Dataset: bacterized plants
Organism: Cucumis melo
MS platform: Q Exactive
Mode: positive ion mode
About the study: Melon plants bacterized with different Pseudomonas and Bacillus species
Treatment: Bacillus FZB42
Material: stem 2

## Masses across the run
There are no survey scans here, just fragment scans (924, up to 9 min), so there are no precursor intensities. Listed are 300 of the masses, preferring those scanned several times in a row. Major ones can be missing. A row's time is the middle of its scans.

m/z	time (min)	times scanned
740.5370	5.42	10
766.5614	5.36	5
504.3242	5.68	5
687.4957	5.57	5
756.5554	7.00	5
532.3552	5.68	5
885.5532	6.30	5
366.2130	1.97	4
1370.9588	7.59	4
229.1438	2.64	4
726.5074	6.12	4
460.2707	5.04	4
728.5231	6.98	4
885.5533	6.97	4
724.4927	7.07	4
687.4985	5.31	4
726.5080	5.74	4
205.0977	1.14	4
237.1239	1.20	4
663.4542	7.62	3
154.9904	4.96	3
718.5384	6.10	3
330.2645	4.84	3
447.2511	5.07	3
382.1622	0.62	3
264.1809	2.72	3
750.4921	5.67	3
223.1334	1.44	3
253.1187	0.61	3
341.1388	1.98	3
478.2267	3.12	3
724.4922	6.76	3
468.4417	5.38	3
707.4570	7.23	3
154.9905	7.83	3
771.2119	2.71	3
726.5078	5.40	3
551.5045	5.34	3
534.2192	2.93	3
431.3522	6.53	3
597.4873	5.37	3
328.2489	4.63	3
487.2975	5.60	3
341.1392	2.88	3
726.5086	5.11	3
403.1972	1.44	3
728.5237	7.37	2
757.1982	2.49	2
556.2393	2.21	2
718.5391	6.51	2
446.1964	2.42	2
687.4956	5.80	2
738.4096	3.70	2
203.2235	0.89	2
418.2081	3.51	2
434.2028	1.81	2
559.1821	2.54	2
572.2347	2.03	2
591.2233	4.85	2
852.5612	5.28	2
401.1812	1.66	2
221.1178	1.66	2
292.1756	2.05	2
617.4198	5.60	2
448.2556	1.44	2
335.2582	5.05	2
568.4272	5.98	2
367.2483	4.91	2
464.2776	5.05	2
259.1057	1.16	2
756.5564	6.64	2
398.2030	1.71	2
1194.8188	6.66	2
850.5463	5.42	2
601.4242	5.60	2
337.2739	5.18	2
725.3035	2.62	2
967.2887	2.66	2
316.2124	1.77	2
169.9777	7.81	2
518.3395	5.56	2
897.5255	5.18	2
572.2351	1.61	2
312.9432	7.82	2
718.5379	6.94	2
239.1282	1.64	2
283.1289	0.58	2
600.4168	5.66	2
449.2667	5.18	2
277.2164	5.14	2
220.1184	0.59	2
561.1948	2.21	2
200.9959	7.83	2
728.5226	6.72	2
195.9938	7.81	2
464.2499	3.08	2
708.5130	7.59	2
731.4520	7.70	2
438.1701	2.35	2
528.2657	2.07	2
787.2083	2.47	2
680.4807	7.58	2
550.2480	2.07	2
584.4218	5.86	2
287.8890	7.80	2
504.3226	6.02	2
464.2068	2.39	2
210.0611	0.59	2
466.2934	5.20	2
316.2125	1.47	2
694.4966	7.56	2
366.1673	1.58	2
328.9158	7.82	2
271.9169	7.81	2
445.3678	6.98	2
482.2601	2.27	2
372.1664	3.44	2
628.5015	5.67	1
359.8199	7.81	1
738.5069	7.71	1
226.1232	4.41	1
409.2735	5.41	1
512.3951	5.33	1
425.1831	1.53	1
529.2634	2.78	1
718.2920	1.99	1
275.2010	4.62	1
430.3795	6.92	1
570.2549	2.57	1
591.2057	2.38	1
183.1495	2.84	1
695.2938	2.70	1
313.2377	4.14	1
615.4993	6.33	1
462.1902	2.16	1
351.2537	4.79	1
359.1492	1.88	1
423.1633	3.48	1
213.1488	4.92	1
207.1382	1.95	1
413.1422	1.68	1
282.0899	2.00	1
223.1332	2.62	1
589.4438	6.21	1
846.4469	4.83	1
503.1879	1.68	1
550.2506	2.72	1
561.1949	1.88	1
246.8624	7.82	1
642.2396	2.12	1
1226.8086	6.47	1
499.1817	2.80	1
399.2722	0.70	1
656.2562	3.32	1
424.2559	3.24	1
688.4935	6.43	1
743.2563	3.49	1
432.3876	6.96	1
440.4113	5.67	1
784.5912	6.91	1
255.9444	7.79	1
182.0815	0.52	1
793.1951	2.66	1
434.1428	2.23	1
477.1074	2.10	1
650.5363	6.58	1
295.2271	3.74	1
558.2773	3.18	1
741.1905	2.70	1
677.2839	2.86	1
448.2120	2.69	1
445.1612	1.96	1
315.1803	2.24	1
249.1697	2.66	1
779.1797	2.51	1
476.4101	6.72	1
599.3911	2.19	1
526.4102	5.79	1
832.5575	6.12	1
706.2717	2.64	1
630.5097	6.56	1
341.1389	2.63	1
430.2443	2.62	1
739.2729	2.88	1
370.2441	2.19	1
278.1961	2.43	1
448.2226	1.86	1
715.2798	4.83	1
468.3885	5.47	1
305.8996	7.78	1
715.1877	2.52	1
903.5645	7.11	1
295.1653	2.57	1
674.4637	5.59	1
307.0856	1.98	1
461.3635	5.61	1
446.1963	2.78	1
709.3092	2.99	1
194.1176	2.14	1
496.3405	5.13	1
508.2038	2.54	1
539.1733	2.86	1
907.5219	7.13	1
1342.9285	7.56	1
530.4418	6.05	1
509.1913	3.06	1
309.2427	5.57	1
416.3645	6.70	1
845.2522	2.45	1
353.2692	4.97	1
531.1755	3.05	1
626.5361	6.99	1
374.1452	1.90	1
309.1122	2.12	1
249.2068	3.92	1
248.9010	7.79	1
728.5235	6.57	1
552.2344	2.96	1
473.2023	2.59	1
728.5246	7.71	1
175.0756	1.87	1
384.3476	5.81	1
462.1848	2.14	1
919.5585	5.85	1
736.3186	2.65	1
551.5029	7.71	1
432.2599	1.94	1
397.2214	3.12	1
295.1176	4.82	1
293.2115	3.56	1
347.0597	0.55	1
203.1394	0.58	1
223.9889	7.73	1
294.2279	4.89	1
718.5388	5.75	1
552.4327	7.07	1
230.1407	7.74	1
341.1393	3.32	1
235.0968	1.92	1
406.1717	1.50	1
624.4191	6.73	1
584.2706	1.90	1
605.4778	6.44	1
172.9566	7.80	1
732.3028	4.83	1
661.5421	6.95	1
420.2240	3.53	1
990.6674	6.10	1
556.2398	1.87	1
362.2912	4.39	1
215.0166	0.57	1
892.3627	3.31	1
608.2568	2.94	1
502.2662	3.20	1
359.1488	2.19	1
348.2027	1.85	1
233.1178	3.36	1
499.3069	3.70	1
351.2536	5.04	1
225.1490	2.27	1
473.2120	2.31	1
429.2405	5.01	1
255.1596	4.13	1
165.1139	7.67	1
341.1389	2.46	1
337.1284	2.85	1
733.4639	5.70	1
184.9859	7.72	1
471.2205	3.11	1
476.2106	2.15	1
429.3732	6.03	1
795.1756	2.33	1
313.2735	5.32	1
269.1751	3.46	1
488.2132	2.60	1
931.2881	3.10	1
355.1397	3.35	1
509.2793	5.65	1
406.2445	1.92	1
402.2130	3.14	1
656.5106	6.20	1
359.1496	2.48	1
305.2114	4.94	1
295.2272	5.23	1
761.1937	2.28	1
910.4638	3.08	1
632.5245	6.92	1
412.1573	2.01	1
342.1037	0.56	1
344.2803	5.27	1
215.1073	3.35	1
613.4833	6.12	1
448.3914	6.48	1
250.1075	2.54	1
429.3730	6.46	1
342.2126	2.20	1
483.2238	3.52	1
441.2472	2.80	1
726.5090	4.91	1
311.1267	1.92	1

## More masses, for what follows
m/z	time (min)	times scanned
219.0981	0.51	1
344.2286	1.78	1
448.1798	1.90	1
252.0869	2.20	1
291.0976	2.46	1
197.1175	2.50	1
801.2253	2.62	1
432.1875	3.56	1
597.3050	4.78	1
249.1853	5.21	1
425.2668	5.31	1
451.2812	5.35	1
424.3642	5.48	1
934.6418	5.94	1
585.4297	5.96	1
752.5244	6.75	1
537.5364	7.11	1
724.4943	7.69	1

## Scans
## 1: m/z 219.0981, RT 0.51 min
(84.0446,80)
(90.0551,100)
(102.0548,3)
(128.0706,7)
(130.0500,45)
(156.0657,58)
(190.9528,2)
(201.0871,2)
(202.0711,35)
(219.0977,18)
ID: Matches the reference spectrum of Gamma-Glutamylalanine. Formula C8H14N2O5, ion [M+H]+, structure CC(NC(=O)CCC(N)C(=O)O)C(=O)O. (Carboxylic acids and derivatives)

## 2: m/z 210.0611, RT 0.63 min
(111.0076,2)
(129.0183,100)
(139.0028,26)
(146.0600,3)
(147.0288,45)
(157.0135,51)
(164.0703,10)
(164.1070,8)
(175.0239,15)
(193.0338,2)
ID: C6H8O7, seen as [M+NH4]+. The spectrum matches Citric acid, O=C(O)CC(O)(CC(=O)O)C(=O)O (MSI level 2). (Carboxylic acids and derivatives)

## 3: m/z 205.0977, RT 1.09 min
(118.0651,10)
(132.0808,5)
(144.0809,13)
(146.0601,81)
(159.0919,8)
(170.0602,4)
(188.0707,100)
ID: Neutral formula C11H12N2O2 ([M+H]+); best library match Tryptophan, SMILES NC(Cc1c[nH]c2ccccc12)C(=O)O. The spectrum does not separate it from O=C(O)CNCc1c[nH]c2ccccc12. Compound class: Organoheterocyclic compounds / Indoles and derivatives.

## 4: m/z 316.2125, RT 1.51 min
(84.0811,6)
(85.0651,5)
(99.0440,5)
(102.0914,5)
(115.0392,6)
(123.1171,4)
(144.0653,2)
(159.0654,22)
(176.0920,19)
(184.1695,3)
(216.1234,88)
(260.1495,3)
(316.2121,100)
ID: Tentatively COC(=O)CCC(=O)OCCN1C(C)(C)CC(O)CC1(C)C (C16H29NO5, [M+H]+).
Structure candidates for C16H29NO5 [M+H]+, most likely first: COC(=O)CCC(=O)OCCN1C(C)(C)CC(O)CC1(C)C, p=0.66; C=C(CC(=O)OC)OOCCN1C(C)(C)CC(O)CC1(C)C, p=0.06; COC(=O)CCC(=O)OCCN1C(C)(C)CCC(O)C1(C)C, p=0.03; something else, p=0.25

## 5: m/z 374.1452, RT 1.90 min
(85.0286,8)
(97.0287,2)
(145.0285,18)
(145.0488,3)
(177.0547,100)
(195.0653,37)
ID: Tentatively COc1cc(C=CC(=O)O)ccc1OC1OC(CO)C(O)C(O)C1O or a related isomer (C16H20O9, [M+NH4]+). Class: Organooxygen compounds.

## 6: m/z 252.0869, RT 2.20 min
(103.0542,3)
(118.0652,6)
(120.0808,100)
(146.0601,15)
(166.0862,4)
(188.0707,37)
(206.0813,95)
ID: Neutral losses: CH2O2 to 206.0813, CH2O2 + H2O to 188.0707. [M+H]+ of C12H13NO5, probably n-carboxyacetyl-d-phenylalanine, O=C(O)CC(=O)NC(Cc1ccccc1)C(=O)O. Class: Carboxylic acids and derivatives.
Structure candidates for C12H13NO5 [M+H]+, most likely first: n-carboxyacetyl-d-phenylalanine, O=C(O)CC(=O)NC(Cc1ccccc1)C(=O)O, p=0.75; something else, p=0.25

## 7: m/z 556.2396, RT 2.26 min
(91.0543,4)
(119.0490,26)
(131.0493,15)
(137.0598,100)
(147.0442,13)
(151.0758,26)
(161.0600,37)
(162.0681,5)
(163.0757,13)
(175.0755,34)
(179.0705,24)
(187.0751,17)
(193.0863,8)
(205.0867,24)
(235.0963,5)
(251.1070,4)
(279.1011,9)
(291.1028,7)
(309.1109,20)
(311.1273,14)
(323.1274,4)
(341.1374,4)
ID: Tentatively COc1cc(C(OC2OC(CO)C(O)C(O)C2O)C(CO)Oc2ccc(C=CCO)cc2OC)ccc1O or a related isomer (C26H34O12, [M+NH4]+).

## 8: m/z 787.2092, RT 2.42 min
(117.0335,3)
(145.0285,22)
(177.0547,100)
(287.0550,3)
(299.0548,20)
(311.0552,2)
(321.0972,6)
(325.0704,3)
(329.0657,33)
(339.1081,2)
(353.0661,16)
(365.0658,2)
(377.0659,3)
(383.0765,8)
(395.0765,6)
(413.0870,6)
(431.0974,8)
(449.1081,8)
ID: [M+H]+ of C37H38O19: COc1cc(C=CC(=O)OCC2OC(OC3C(c4c(O)cc5oc(-c6ccc(O)c(O)c6)cc(=O)c5c4O)OC(CO)C(O)C3O)C(O)C(O)C2O)ccc1O, or an isomer much like it. Class: Flavonoids.
Structure candidates for C37H38O19 [M+H]+, most likely first: COc1cc(C=CC(=O)OCC2OC(OC3C(c4c(O)cc5oc(-c6ccc(O)c(O)c6)cc(=O)c5c4O)OC(CO)C(O)C3O)C(O)C(O)C2O)ccc1O, p=0.19; 7-O-(6-feruoylglucosyl)isoorientin, COc1cc(C=CC(=O)OCC2OC(Oc3cc4oc(-c5ccc(O)c(O)c5)cc(=O)c4c(O)c3C3OC(CO)C(O)C(O)C3O)C(O)C(O)C2O)ccc1O, p=0.08; something else, p=0.73

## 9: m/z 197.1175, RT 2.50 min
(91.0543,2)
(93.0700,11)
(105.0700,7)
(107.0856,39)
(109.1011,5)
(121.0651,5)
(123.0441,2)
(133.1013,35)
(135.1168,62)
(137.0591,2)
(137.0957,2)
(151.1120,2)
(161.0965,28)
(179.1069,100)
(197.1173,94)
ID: Neutral formula C11H16O3 ([M+H]+); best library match Loliolide, SMILES CC1(C)CC(O)CC2(C)OC(=O)C=C12. Compound class: Benzofurans.

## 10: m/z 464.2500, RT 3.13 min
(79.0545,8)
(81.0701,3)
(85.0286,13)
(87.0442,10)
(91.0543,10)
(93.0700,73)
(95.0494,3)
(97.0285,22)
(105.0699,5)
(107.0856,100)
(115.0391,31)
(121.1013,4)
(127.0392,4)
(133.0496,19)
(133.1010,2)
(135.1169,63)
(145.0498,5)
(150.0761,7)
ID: [M+NH4]+ of C21H34O10; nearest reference CC1(C)C2CC=C(COC3OC(COC4OCC(O)(CO)C4O)C(O)C(O)C3O)C1C2, or a close isomer. Compound class: Lipids and lipid-like molecules > Prenol lipids.

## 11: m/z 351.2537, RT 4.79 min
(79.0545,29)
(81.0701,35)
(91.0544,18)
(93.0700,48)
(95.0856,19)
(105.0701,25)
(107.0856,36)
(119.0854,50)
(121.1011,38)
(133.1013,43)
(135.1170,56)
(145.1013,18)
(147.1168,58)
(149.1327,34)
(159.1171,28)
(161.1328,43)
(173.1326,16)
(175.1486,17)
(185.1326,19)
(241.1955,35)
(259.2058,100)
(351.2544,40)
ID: A weak lead: MG 18:4, C21H34O4, [M+H]+.

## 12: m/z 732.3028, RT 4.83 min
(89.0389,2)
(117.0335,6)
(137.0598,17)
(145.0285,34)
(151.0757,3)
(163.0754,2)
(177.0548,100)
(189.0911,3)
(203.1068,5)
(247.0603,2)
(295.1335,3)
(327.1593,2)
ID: Tentatively COc1cc(C=CC(=O)OCC(Cc2ccc(O)c(OC)c2)C(COC(=O)C=Cc2ccc(O)c(OC)c2)Cc2ccc(O)c(OC)c2)ccc1O (C40H42O12, [M+NH4]+). Class: Dibenzylbutane lignans.
Structure candidates for C40H42O12 [M+NH4]+, most likely first: COc1cc(C=CC(=O)OCC(Cc2ccc(O)c(OC)c2)C(COC(=O)C=Cc2ccc(O)c(OC)c2)Cc2ccc(O)c(OC)c2)ccc1O, p=0.65; COc1ccc(C=CC(=O)OCC(Cc2ccc(O)c(OC)c2)C(COC(=O)C=Cc2ccc(O)c(OC)c2)Cc2ccc(O)c(OC)c2)cc1O, p=0.07; something else, p=0.28

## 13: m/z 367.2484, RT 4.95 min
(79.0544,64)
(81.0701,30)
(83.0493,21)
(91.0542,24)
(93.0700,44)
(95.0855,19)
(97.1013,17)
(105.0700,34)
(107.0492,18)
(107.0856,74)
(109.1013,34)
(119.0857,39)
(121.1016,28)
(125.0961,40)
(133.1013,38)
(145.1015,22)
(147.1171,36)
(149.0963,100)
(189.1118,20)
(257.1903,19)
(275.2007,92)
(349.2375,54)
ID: Neutral losses: H2O to 349.2375. A weak lead: MG 18:4;O, C21H34O5, [M+H]+.

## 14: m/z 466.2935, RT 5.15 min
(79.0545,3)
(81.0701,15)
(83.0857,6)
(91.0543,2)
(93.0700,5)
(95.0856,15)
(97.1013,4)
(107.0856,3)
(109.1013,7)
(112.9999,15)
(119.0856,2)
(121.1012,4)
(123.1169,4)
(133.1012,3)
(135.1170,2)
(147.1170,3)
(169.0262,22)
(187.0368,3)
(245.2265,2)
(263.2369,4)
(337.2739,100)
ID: Tentatively CCCCCC=CCC=CCCCCCCCC(=O)OCC(O)COP(=O)(O)OC or a related isomer (C22H41O7P, [M+NH4]+). Class: Glycerophospholipids.

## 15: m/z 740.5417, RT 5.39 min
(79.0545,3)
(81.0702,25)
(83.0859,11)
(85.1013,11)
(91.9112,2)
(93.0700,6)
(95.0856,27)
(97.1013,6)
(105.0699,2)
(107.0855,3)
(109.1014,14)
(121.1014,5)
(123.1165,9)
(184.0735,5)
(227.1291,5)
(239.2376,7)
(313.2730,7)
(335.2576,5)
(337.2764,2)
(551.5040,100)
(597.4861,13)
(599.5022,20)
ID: Fragments are those of a phosphatidylglycerol (or its isomer BMP). Mass fits PG 32:0, C38H75O10P, as [M+NH4]+.

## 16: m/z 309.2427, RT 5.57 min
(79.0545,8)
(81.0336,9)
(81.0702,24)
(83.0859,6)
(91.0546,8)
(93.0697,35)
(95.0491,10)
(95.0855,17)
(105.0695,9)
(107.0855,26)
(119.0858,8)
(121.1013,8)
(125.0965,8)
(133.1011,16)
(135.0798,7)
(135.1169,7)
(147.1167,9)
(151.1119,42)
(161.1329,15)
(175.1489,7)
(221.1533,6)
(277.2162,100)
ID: Neutral losses: CH4O to 277.2162. Probably FA 18:3;O methyl ester, C19H32O3, as [M+H]+.

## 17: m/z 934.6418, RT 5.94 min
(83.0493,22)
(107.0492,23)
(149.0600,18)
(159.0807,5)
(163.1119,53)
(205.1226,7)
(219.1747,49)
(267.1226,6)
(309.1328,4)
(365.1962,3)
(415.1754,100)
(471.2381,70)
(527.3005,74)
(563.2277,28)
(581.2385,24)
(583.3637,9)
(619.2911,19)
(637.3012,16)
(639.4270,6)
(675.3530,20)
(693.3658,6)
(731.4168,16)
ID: [M+NH4]+ of C56H84O10, probably CC(C)(C)c1cc(CCC(=O)OCC(CO)(COC(=O)CCc2cc(C(C)(C)C)c(O)c(C(C)(C)C)c2)COC(=O)CCc2cc(C(C)(C)C)c(O)c(C(C)(C)C)c2)cc(C(C)(C)C)c1O.
Structure candidates for C56H84O10 [M+NH4]+, most likely first: CC(C)(C)c1cc(CCC(=O)OCC(CO)(COC(=O)CCc2cc(C(C)(C)C)c(O)c(C(C)(C)C)c2)COC(=O)CCc2cc(C(C)(C)C)c(O)c(C(C)(C)C)c2)cc(C(C)(C)C)c1O, p=0.75; something else, p=0.25

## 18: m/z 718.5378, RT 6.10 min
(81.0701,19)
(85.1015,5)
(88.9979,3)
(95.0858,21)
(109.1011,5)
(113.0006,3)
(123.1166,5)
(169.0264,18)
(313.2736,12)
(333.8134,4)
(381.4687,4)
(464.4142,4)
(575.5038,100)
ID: Tentatively 1-palmitoyl-2-linoleoyl-glycero-3-phosphoethanol, CCCCCC=CCC=CCCCCCCCC(=O)OC(COC(=O)CCCCCCCCCCCCCCC)COP(=O)(O)OCC or a related isomer (C39H73O8P, [M+NH4]+). Class: Glycerophospholipids.

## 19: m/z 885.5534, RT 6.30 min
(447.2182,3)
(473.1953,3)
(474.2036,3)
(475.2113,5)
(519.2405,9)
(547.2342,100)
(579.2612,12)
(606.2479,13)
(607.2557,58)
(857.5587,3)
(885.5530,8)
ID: Tentatively Pheophytin-b, C=Cc1c(C)c2cc3nc(c4c5[nH]c(cc6nc(cc1[nH]2)C(C=O)=C6CC)c(C)c5C(=O)C4C(=O)OC)C(CCC(=O)OCC=C(C)CCCC(C)CCCC(C)CCCC(C)C)C3C or a related isomer (C55H72N4O6, [M+H]+). Class: Tetrapyrroles and derivatives.

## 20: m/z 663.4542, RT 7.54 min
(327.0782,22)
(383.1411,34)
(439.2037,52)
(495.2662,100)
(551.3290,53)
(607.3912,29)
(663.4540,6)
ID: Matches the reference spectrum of Tris(2,4-di-tert-butylphenyl)phosphate. Formula C42H63O4P, ion [M+H]+, structure CC(C)(C)c1ccc(OP(=O)(Oc2ccc(C(C)(C)C)cc2C(C)(C)C)Oc2ccc(C(C)(C)C)cc2C(C)(C)C)c(C(C)(C)C)c1. Compound class: Organic phosphoric acids and derivatives.

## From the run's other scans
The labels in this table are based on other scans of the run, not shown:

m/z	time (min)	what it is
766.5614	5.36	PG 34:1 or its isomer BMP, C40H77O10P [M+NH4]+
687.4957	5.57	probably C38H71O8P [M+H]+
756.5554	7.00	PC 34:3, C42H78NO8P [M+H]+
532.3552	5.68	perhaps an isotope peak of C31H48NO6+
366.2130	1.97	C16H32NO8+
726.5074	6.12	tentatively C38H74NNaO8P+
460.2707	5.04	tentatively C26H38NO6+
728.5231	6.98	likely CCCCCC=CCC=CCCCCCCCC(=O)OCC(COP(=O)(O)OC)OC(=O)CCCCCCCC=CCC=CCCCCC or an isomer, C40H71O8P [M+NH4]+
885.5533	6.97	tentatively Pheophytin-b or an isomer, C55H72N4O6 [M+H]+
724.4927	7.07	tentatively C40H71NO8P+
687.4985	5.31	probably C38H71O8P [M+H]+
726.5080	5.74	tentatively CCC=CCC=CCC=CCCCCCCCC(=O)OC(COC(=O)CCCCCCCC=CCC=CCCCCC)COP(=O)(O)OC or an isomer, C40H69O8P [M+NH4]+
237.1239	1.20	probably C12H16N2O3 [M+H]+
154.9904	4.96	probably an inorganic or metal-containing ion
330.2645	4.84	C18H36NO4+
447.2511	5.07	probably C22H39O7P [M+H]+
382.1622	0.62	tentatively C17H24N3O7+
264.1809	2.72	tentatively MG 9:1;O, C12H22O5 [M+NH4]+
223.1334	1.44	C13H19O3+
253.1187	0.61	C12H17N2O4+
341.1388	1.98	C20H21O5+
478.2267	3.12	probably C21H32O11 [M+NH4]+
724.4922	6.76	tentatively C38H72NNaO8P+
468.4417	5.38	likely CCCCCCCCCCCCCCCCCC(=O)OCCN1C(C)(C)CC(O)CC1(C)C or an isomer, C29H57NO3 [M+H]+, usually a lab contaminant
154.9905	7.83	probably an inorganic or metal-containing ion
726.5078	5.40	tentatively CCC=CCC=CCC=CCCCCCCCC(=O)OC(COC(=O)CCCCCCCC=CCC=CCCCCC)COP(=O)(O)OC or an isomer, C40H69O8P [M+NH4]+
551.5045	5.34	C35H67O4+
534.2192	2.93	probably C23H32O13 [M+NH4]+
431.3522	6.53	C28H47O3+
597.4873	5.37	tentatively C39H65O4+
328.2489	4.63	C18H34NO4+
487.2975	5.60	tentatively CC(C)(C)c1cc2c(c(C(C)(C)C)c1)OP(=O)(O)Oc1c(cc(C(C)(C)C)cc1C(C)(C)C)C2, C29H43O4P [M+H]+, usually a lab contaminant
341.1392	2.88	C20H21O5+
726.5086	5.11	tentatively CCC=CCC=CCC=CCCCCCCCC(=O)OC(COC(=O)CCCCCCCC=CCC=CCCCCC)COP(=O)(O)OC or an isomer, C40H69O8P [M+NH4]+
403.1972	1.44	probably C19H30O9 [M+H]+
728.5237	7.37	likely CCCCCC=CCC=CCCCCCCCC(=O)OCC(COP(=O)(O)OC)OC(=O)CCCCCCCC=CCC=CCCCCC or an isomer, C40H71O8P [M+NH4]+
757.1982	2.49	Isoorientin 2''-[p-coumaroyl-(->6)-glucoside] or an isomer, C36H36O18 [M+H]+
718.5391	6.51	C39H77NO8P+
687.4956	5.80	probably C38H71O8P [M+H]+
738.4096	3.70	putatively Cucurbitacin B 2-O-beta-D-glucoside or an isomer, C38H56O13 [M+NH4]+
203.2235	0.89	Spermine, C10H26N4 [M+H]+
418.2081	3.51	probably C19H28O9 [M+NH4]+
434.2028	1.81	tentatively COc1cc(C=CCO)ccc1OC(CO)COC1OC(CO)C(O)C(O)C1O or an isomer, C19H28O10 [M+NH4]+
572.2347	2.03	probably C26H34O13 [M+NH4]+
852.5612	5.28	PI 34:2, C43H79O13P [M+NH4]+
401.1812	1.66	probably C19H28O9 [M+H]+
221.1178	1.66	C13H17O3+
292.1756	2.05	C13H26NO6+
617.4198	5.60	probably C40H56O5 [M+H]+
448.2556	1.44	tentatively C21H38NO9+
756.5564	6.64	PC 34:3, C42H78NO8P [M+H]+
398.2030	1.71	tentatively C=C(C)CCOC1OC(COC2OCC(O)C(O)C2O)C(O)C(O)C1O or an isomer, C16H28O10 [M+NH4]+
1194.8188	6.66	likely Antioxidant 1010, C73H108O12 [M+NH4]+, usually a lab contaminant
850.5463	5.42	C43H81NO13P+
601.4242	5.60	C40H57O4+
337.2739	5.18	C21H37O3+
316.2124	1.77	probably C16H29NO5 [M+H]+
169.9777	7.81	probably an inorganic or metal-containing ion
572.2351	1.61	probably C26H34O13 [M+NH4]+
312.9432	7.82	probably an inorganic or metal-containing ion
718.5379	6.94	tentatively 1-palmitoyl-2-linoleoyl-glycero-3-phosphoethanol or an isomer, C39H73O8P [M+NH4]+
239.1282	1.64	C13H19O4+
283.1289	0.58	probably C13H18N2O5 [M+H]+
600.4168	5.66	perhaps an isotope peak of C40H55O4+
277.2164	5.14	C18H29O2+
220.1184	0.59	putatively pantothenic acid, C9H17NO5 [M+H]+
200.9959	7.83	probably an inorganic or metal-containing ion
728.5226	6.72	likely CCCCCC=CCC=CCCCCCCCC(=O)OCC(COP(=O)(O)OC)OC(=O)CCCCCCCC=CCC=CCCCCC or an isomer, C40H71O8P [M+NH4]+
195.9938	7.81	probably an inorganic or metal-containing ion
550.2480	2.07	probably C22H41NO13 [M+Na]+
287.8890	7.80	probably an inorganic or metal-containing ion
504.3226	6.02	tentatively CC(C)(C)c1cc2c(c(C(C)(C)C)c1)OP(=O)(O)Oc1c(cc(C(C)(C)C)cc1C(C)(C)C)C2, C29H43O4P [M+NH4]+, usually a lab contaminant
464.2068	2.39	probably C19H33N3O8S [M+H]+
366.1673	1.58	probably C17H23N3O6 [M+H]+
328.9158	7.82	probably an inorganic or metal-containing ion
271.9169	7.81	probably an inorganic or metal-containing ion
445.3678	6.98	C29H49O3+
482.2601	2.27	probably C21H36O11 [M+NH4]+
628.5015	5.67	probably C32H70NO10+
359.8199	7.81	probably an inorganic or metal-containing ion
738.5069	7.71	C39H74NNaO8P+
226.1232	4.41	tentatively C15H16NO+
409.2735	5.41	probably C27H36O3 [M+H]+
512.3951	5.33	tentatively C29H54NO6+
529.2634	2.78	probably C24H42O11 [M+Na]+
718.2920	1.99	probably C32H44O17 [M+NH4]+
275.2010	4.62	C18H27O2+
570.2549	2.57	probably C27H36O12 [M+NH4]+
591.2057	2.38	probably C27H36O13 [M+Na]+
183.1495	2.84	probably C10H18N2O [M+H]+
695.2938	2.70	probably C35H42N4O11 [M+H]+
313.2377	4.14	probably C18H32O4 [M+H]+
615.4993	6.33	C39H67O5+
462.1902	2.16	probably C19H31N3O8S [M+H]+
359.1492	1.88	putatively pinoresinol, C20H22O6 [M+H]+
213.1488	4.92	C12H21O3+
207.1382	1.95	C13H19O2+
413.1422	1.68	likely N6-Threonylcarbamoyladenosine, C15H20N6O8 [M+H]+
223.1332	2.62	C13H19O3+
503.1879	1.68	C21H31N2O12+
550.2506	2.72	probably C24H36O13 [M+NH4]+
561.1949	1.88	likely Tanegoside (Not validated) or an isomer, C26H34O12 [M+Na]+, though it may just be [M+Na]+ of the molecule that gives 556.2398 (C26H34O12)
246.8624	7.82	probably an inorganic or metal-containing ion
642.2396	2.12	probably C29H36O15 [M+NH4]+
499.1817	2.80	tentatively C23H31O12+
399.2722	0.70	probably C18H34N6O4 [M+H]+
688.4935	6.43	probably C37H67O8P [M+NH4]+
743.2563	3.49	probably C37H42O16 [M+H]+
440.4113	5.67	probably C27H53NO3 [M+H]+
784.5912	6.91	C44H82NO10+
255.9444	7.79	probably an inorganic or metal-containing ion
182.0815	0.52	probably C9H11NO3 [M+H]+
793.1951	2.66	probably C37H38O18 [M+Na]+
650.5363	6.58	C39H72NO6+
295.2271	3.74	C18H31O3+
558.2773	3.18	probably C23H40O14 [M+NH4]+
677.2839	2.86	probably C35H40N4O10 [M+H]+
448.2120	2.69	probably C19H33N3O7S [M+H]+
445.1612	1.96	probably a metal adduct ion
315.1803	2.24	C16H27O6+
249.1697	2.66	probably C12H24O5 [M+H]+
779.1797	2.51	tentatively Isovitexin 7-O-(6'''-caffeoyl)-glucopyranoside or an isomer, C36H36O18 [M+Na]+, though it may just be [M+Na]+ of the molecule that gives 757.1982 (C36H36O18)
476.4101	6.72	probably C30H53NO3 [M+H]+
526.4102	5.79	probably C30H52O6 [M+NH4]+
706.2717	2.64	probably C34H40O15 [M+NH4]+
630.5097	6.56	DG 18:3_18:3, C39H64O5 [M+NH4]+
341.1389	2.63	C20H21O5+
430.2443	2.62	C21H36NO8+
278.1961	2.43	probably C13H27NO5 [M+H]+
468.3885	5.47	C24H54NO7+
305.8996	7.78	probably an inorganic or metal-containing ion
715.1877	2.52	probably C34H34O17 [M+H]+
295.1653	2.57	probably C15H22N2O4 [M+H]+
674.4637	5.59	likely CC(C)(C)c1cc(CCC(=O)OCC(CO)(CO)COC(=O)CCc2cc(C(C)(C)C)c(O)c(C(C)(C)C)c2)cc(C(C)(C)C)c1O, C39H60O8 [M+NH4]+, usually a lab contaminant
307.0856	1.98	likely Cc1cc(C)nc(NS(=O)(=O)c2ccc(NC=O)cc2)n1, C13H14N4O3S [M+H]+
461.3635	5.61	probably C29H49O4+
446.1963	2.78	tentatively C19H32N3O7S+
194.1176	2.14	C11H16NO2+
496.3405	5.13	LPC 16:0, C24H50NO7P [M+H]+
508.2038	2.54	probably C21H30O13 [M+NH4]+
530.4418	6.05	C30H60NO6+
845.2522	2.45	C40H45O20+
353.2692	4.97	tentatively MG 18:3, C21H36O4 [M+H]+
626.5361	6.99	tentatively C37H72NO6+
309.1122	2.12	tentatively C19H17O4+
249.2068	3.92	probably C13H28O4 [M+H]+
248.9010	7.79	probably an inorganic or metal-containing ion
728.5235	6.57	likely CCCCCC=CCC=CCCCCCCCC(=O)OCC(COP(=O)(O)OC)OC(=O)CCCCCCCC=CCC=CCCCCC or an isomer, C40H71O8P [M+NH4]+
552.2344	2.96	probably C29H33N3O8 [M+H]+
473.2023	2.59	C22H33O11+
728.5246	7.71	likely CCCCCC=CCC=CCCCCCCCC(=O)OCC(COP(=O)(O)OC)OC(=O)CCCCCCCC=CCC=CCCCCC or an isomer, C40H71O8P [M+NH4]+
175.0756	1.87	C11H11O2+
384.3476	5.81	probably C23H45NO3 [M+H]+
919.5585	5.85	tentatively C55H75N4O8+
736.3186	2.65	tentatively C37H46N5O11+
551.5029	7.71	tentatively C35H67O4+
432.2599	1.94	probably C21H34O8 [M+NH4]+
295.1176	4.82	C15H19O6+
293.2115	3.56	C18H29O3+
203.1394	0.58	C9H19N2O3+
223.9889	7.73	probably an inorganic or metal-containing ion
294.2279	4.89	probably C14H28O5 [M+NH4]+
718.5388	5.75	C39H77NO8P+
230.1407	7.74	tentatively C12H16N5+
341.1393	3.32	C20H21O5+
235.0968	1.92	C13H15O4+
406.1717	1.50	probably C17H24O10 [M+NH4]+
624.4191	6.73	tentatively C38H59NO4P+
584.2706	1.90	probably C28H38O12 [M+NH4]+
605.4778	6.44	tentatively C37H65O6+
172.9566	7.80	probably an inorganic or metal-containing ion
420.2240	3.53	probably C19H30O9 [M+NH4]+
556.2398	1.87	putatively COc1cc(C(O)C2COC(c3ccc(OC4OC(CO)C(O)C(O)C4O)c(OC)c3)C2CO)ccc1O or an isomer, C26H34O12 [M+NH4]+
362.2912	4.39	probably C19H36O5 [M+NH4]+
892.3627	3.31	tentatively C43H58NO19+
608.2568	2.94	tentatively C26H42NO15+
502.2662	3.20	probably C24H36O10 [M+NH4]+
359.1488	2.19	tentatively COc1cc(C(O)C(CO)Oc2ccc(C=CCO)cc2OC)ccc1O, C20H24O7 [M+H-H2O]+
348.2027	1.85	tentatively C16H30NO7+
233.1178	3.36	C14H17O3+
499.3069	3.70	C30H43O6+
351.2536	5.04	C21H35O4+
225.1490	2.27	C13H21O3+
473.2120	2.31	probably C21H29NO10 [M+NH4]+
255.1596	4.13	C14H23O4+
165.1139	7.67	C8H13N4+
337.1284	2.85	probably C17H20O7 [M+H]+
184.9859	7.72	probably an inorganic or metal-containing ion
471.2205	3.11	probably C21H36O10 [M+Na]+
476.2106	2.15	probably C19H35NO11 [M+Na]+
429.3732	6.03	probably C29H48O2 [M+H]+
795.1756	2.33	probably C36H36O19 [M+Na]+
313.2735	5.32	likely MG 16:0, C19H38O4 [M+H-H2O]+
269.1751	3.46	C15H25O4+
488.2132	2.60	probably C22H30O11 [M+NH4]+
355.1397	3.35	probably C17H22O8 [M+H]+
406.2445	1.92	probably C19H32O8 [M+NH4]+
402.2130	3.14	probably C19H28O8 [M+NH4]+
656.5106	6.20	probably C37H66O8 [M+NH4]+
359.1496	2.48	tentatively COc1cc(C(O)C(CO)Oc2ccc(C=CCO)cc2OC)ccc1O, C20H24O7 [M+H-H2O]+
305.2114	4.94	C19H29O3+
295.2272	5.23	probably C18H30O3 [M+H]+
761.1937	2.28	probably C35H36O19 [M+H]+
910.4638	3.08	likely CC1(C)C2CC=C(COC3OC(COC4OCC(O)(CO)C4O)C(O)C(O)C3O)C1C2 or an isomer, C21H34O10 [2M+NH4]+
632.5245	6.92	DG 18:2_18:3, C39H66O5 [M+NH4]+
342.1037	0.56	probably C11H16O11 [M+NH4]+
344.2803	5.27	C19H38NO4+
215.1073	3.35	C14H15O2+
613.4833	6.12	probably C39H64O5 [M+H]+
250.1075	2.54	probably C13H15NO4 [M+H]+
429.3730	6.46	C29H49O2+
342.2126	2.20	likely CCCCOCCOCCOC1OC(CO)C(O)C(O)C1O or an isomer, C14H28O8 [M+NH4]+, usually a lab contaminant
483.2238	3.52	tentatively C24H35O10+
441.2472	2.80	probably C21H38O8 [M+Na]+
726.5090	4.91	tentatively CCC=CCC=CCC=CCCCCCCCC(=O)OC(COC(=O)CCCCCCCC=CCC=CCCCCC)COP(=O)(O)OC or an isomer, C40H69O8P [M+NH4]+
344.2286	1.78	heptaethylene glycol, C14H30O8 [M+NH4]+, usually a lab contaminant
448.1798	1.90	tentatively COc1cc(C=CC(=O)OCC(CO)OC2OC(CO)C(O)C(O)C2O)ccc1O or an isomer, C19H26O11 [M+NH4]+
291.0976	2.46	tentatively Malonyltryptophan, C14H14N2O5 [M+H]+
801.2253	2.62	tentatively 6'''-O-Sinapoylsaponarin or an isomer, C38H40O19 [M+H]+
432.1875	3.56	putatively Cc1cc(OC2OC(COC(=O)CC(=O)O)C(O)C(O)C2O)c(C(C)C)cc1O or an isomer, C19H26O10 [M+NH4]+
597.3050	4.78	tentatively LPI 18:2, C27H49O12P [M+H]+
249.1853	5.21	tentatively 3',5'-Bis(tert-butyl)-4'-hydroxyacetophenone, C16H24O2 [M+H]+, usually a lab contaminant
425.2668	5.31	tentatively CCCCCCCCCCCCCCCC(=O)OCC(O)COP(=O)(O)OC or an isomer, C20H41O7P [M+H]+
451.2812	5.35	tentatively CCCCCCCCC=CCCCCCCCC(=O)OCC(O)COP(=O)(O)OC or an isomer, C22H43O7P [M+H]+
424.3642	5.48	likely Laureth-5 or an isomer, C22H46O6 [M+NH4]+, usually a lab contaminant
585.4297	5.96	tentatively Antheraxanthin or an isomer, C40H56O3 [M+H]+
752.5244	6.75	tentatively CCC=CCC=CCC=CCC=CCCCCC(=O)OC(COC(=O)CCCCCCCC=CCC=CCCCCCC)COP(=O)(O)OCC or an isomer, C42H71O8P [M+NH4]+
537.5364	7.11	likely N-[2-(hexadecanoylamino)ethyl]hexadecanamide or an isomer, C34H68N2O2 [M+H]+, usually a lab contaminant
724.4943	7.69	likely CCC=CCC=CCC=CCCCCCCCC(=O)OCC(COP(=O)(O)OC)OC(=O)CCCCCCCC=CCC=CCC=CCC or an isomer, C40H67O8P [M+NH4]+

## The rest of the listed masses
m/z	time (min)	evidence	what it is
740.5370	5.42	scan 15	PG 32:0 or its isomer BMP, C38H75O10P [M+NH4]+
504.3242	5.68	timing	probably [M+NH4]+ of the molecule that gives 487.2975 (C29H43O4P), usually a lab contaminant
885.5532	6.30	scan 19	tentatively Pheophytin-b or an isomer, C55H72N4O6 [M+H]+
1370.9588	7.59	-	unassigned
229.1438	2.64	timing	probably [M+H-H2O]+ of the molecule that gives 264.1809 (tentatively MG 9:1;O)
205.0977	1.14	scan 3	putatively Tryptophan or an isomer, C11H12N2O2 [M+H]+
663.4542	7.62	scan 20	putatively Tris(2,4-di-tert-butylphenyl)phosphate, C42H63O4P [M+H]+, usually a lab contaminant
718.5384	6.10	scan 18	tentatively 1-palmitoyl-2-linoleoyl-glycero-3-phosphoethanol or an isomer, C39H73O8P [M+NH4]+
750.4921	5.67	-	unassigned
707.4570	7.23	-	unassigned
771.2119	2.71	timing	probably [M+H]+ of the molecule that gives 793.1951 (C37H38O18)
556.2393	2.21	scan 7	tentatively COc1cc(C(OC2OC(CO)C(O)C(O)C2O)C(CO)Oc2ccc(C=CCO)cc2OC)ccc1O or an isomer, C26H34O12 [M+NH4]+
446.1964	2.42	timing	probably [M+H-H2O]+ of the molecule that gives 464.2068 (C19H33N3O8S)
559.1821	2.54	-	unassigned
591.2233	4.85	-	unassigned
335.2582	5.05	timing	probably [M+H-H2O]+ of the molecule that gives 353.2692 (tentatively MG 18:3)
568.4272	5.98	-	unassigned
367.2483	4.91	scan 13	tentatively MG 18:4;O, C21H34O5 [M+H]+
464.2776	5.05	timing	probably [M+NH4]+ of the molecule that gives 447.2511 (C22H39O7P)
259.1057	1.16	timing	probably [M+Na]+ of the molecule that gives 237.1239 (C12H16N2O3)
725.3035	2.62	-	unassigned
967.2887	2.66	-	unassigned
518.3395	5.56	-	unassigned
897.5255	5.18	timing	probably [2M+H]+ of the molecule that gives 466.2934 (tentatively CCCCCC=CCC=CCCCCCCCC(=O)OCC(O)COP(=O)(O)OC or an isomer)
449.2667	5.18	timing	probably [M+H]+ of the molecule that gives 466.2934 (tentatively CCCCCC=CCC=CCCCCCCCC(=O)OCC(O)COP(=O)(O)OC or an isomer)
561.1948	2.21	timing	probably [M+Na]+ of the molecule that gives 556.2393 (C26H34O12)
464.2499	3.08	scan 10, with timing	probably [M+NH4]+ of the molecule that gives 910.4638 (C21H34O10)
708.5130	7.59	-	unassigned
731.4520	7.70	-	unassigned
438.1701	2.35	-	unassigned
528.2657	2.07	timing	probably [M+H]+ of the molecule that gives 550.2480 (C22H41NO13)
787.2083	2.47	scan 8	COc1cc(C=CC(=O)OCC2OC(OC3C(c4c(O)cc5oc(-c6ccc(O)c(O)c6)cc(=O)c5c4O)OC(CO)C(O)C3O)C(O)C(O)C2O)ccc1O or an isomer, C37H38O19 [M+H]+
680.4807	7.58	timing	probably [M+NH4]+ of the molecule that gives 663.4542 (putatively Tris(2,4-di-tert-butylphenyl)phosphate), usually a lab contaminant
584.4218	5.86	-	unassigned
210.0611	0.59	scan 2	putatively Citric acid, C6H8O7 [M+NH4]+
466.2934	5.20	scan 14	tentatively CCCCCC=CCC=CCCCCCCCC(=O)OCC(O)COP(=O)(O)OC or an isomer, C22H41O7P [M+NH4]+
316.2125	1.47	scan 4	tentatively COC(=O)CCC(=O)OCCN1C(C)(C)CC(O)CC1(C)C, C16H29NO5 [M+H]+, usually a lab contaminant
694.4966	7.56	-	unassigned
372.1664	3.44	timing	probably [M+NH4]+ of the molecule that gives 355.1397 (C17H22O8)
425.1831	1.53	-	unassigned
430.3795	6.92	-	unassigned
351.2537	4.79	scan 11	tentatively MG 18:4, C21H34O4 [M+H]+
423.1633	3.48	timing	probably [M+Na]+ of the molecule that gives 418.2081 (C19H28O9)
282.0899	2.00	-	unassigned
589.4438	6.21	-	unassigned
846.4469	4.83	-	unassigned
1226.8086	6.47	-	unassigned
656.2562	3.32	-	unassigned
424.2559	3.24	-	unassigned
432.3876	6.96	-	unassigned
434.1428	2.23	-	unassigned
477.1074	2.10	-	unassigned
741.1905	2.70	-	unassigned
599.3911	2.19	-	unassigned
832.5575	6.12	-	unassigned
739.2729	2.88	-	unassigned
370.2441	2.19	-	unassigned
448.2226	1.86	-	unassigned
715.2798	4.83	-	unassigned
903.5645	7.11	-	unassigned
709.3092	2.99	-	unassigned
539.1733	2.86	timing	probably [M+Na]+ of the molecule that gives 534.2192 (C23H32O13)
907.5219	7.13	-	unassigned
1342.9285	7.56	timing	probably [2M+NH4]+ of the molecule that gives 663.4542 (putatively Tris(2,4-di-tert-butylphenyl)phosphate), usually a lab contaminant
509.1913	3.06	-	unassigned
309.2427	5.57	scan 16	likely FA 18:3;O methyl ester, C19H32O3 [M+H]+
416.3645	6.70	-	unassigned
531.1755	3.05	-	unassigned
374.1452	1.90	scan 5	tentatively COc1cc(C=CC(=O)O)ccc1OC1OC(CO)C(O)C(O)C1O or an isomer, C16H20O9 [M+NH4]+
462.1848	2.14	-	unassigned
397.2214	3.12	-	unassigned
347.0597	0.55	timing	probably [M+Na]+ of the molecule that gives 342.1037 (C11H16O11)
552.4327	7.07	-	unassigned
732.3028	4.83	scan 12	tentatively COc1cc(C=CC(=O)OCC(Cc2ccc(O)c(OC)c2)C(COC(=O)C=Cc2ccc(O)c(OC)c2)Cc2ccc(O)c(OC)c2)ccc1O, C40H42O12 [M+NH4]+
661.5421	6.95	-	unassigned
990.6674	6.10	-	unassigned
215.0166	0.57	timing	probably [M+Na]+ of the molecule that gives 210.0611 (putatively Citric acid)
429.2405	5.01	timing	probably [M+H-H2O]+ of the molecule that gives 447.2511 (C22H39O7P)
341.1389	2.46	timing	probably [M+H-2H2O]+ of the molecule that gives 359.1496 (tentatively COc1cc(C(O)C(CO)Oc2ccc(C=CCO)cc2OC)ccc1O)
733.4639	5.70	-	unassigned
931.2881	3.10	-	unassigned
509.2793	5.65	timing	probably [M+Na]+ of the molecule that gives 487.2975 (C29H43O4P), usually a lab contaminant
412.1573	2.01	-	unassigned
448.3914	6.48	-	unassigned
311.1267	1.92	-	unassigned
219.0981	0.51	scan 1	putatively Gamma-Glutamylalanine, C8H14N2O5 [M+H]+
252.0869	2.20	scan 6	likely n-carboxyacetyl-d-phenylalanine, C12H13NO5 [M+H]+
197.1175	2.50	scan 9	putatively Loliolide, C11H16O3 [M+H]+
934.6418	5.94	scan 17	likely CC(C)(C)c1cc(CCC(=O)OCC(CO)(COC(=O)CCc2cc(C(C)(C)C)c(O)c(C(C)(C)C)c2)COC(=O)CCc2cc(C(C)(C)C)c(O)c(C(C)(C)C)c2)cc(C(C)(C)C)c1O, C56H84O10 [M+NH4]+, usually a lab contaminant

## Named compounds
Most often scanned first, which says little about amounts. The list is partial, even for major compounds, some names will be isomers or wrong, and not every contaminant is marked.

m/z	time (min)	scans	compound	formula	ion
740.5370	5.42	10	PG 32:0 or its isomer BMP	C38H75O10P	[M+NH4]+
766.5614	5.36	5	PG 34:1 or its isomer BMP	C40H77O10P	[M+NH4]+
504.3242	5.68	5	tentatively CC(C)(C)c1cc2c(c(C(C)(C)C)c1)OP(=O)(O)Oc1c(cc(C(C)(C)C)cc1C(C)(C)C)C2, usually a lab contaminant	C29H43O4P	probably [M+NH4]+
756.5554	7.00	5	PC 34:3	C42H78NO8P	[M+H]+
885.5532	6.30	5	tentatively Pheophytin-b or an isomer	C55H72N4O6	[M+H]+
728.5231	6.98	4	likely CCCCCC=CCC=CCCCCCCCC(=O)OCC(COP(=O)(O)OC)OC(=O)CCCCCCCC=CCC=CCCCCC or an isomer	C40H71O8P	[M+NH4]+
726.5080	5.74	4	tentatively CCC=CCC=CCC=CCCCCCCCC(=O)OC(COC(=O)CCCCCCCC=CCC=CCCCCC)COP(=O)(O)OC or an isomer	C40H69O8P	[M+NH4]+
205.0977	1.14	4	putatively Tryptophan or an isomer	C11H12N2O2	[M+H]+
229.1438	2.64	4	tentatively MG 9:1;O	C12H22O5	probably [M+H-H2O]+
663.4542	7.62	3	putatively Tris(2,4-di-tert-butylphenyl)phosphate, usually a lab contaminant	C42H63O4P	[M+H]+
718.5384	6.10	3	tentatively 1-palmitoyl-2-linoleoyl-glycero-3-phosphoethanol or an isomer	C39H73O8P	[M+NH4]+
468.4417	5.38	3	likely CCCCCCCCCCCCCCCCCC(=O)OCCN1C(C)(C)CC(O)CC1(C)C or an isomer, usually a lab contaminant	C29H57NO3	[M+H]+
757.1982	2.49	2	Isoorientin 2''-[p-coumaroyl-(->6)-glucoside] or an isomer	C36H36O18	[M+H]+
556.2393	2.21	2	tentatively COc1cc(C(OC2OC(CO)C(O)C(O)C2O)C(CO)Oc2ccc(C=CCO)cc2OC)ccc1O or an isomer	C26H34O12	[M+NH4]+
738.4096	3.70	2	putatively Cucurbitacin B 2-O-beta-D-glucoside or an isomer	C38H56O13	[M+NH4]+
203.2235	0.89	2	Spermine	C10H26N4	[M+H]+
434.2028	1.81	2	tentatively COc1cc(C=CCO)ccc1OC(CO)COC1OC(CO)C(O)C(O)C1O or an isomer	C19H28O10	[M+NH4]+
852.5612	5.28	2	PI 34:2	C43H79O13P	[M+NH4]+
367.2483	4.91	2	tentatively MG 18:4;O	C21H34O5	[M+H]+
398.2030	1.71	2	tentatively C=C(C)CCOC1OC(COC2OCC(O)C(O)C2O)C(O)C(O)C1O or an isomer	C16H28O10	[M+NH4]+
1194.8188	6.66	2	likely Antioxidant 1010, usually a lab contaminant	C73H108O12	[M+NH4]+
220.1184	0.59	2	putatively pantothenic acid	C9H17NO5	[M+H]+
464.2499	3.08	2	likely CC1(C)C2CC=C(COC3OC(COC4OCC(O)(CO)C4O)C(O)C(O)C3O)C1C2 or an isomer	C21H34O10	probably [M+NH4]+
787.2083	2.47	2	COc1cc(C=CC(=O)OCC2OC(OC3C(c4c(O)cc5oc(-c6ccc(O)c(O)c6)cc(=O)c5c4O)OC(CO)C(O)C3O)C(O)C(O)C2O)ccc1O or an isomer	C37H38O19	[M+H]+
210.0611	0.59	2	putatively Citric acid	C6H8O7	[M+NH4]+
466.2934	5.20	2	tentatively CCCCCC=CCC=CCCCCCCCC(=O)OCC(O)COP(=O)(O)OC or an isomer	C22H41O7P	[M+NH4]+
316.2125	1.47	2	tentatively COC(=O)CCC(=O)OCCN1C(C)(C)CC(O)CC1(C)C, usually a lab contaminant	C16H29NO5	[M+H]+
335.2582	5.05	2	tentatively MG 18:3	C21H36O4	probably [M+H-H2O]+
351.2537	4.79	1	tentatively MG 18:4	C21H34O4	[M+H]+
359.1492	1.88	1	putatively pinoresinol	C20H22O6	[M+H]+
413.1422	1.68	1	likely N6-Threonylcarbamoyladenosine	C15H20N6O8	[M+H]+
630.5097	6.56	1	DG 18:3_18:3	C39H64O5	[M+NH4]+
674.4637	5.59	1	likely CC(C)(C)c1cc(CCC(=O)OCC(CO)(CO)COC(=O)CCc2cc(C(C)(C)C)c(O)c(C(C)(C)C)c2)cc(C(C)(C)C)c1O, usually a lab contaminant	C39H60O8	[M+NH4]+
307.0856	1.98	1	likely Cc1cc(C)nc(NS(=O)(=O)c2ccc(NC=O)cc2)n1	C13H14N4O3S	[M+H]+
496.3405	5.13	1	LPC 16:0	C24H50NO7P	[M+H]+
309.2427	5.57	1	likely FA 18:3;O methyl ester	C19H32O3	[M+H]+
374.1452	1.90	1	tentatively COc1cc(C=CC(=O)O)ccc1OC1OC(CO)C(O)C(O)C1O or an isomer	C16H20O9	[M+NH4]+
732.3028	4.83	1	tentatively COc1cc(C=CC(=O)OCC(Cc2ccc(O)c(OC)c2)C(COC(=O)C=Cc2ccc(O)c(OC)c2)Cc2ccc(O)c(OC)c2)ccc1O	C40H42O12	[M+NH4]+
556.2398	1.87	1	putatively COc1cc(C(O)C2COC(c3ccc(OC4OC(CO)C(O)C(O)C4O)c(OC)c3)C2CO)ccc1O or an isomer	C26H34O12	[M+NH4]+
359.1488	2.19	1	tentatively COc1cc(C(O)C(CO)Oc2ccc(C=CCO)cc2OC)ccc1O	C20H24O7	[M+H-H2O]+
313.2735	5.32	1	likely MG 16:0	C19H38O4	[M+H-H2O]+
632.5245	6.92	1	DG 18:2_18:3	C39H66O5	[M+NH4]+
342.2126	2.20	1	likely CCCCOCCOCCOC1OC(CO)C(O)C(O)C1O or an isomer, usually a lab contaminant	C14H28O8	[M+NH4]+
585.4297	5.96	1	tentatively Antheraxanthin or an isomer	C40H56O3	[M+H]+
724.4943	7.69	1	likely CCC=CCC=CCC=CCCCCCCCC(=O)OCC(COP(=O)(O)OC)OC(=O)CCCCCCCC=CCC=CCC=CCC or an isomer	C40H67O8P	[M+NH4]+
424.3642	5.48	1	likely Laureth-5 or an isomer, usually a lab contaminant	C22H46O6	[M+NH4]+
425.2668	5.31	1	tentatively CCCCCCCCCCCCCCCC(=O)OCC(O)COP(=O)(O)OC or an isomer	C20H41O7P	[M+H]+
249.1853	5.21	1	tentatively 3',5'-Bis(tert-butyl)-4'-hydroxyacetophenone, usually a lab contaminant	C16H24O2	[M+H]+
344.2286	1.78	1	heptaethylene glycol, usually a lab contaminant	C14H30O8	[M+NH4]+
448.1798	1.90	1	tentatively COc1cc(C=CC(=O)OCC(CO)OC2OC(CO)C(O)C(O)C2O)ccc1O or an isomer	C19H26O11	[M+NH4]+
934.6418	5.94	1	likely CC(C)(C)c1cc(CCC(=O)OCC(CO)(COC(=O)CCc2cc(C(C)(C)C)c(O)c(C(C)(C)C)c2)COC(=O)CCc2cc(C(C)(C)C)c(O)c(C(C)(C)C)c2)cc(C(C)(C)C)c1O, usually a lab contaminant	C56H84O10	[M+NH4]+
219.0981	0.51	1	putatively Gamma-Glutamylalanine	C8H14N2O5	[M+H]+
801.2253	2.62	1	tentatively 6'''-O-Sinapoylsaponarin or an isomer	C38H40O19	[M+H]+
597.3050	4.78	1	tentatively LPI 18:2	C27H49O12P	[M+H]+
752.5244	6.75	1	tentatively CCC=CCC=CCC=CCC=CCCCCC(=O)OC(COC(=O)CCCCCCCC=CCC=CCCCCCC)COP(=O)(O)OCC or an isomer	C42H71O8P	[M+NH4]+
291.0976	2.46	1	tentatively Malonyltryptophan	C14H14N2O5	[M+H]+
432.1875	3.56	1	putatively Cc1cc(OC2OC(COC(=O)CC(=O)O)C(O)C(O)C2O)c(C(C)C)cc1O or an isomer	C19H26O10	[M+NH4]+
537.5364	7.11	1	likely N-[2-(hexadecanoylamino)ethyl]hexadecanamide or an isomer, usually a lab contaminant	C34H68N2O2	[M+H]+
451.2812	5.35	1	tentatively CCCCCCCCC=CCCCCCCCC(=O)OCC(O)COP(=O)(O)OC or an isomer	C22H43O7P	[M+H]+
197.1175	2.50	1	putatively Loliolide	C11H16O3	[M+H]+
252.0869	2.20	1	likely n-carboxyacetyl-d-phenylalanine	C12H13NO5	[M+H]+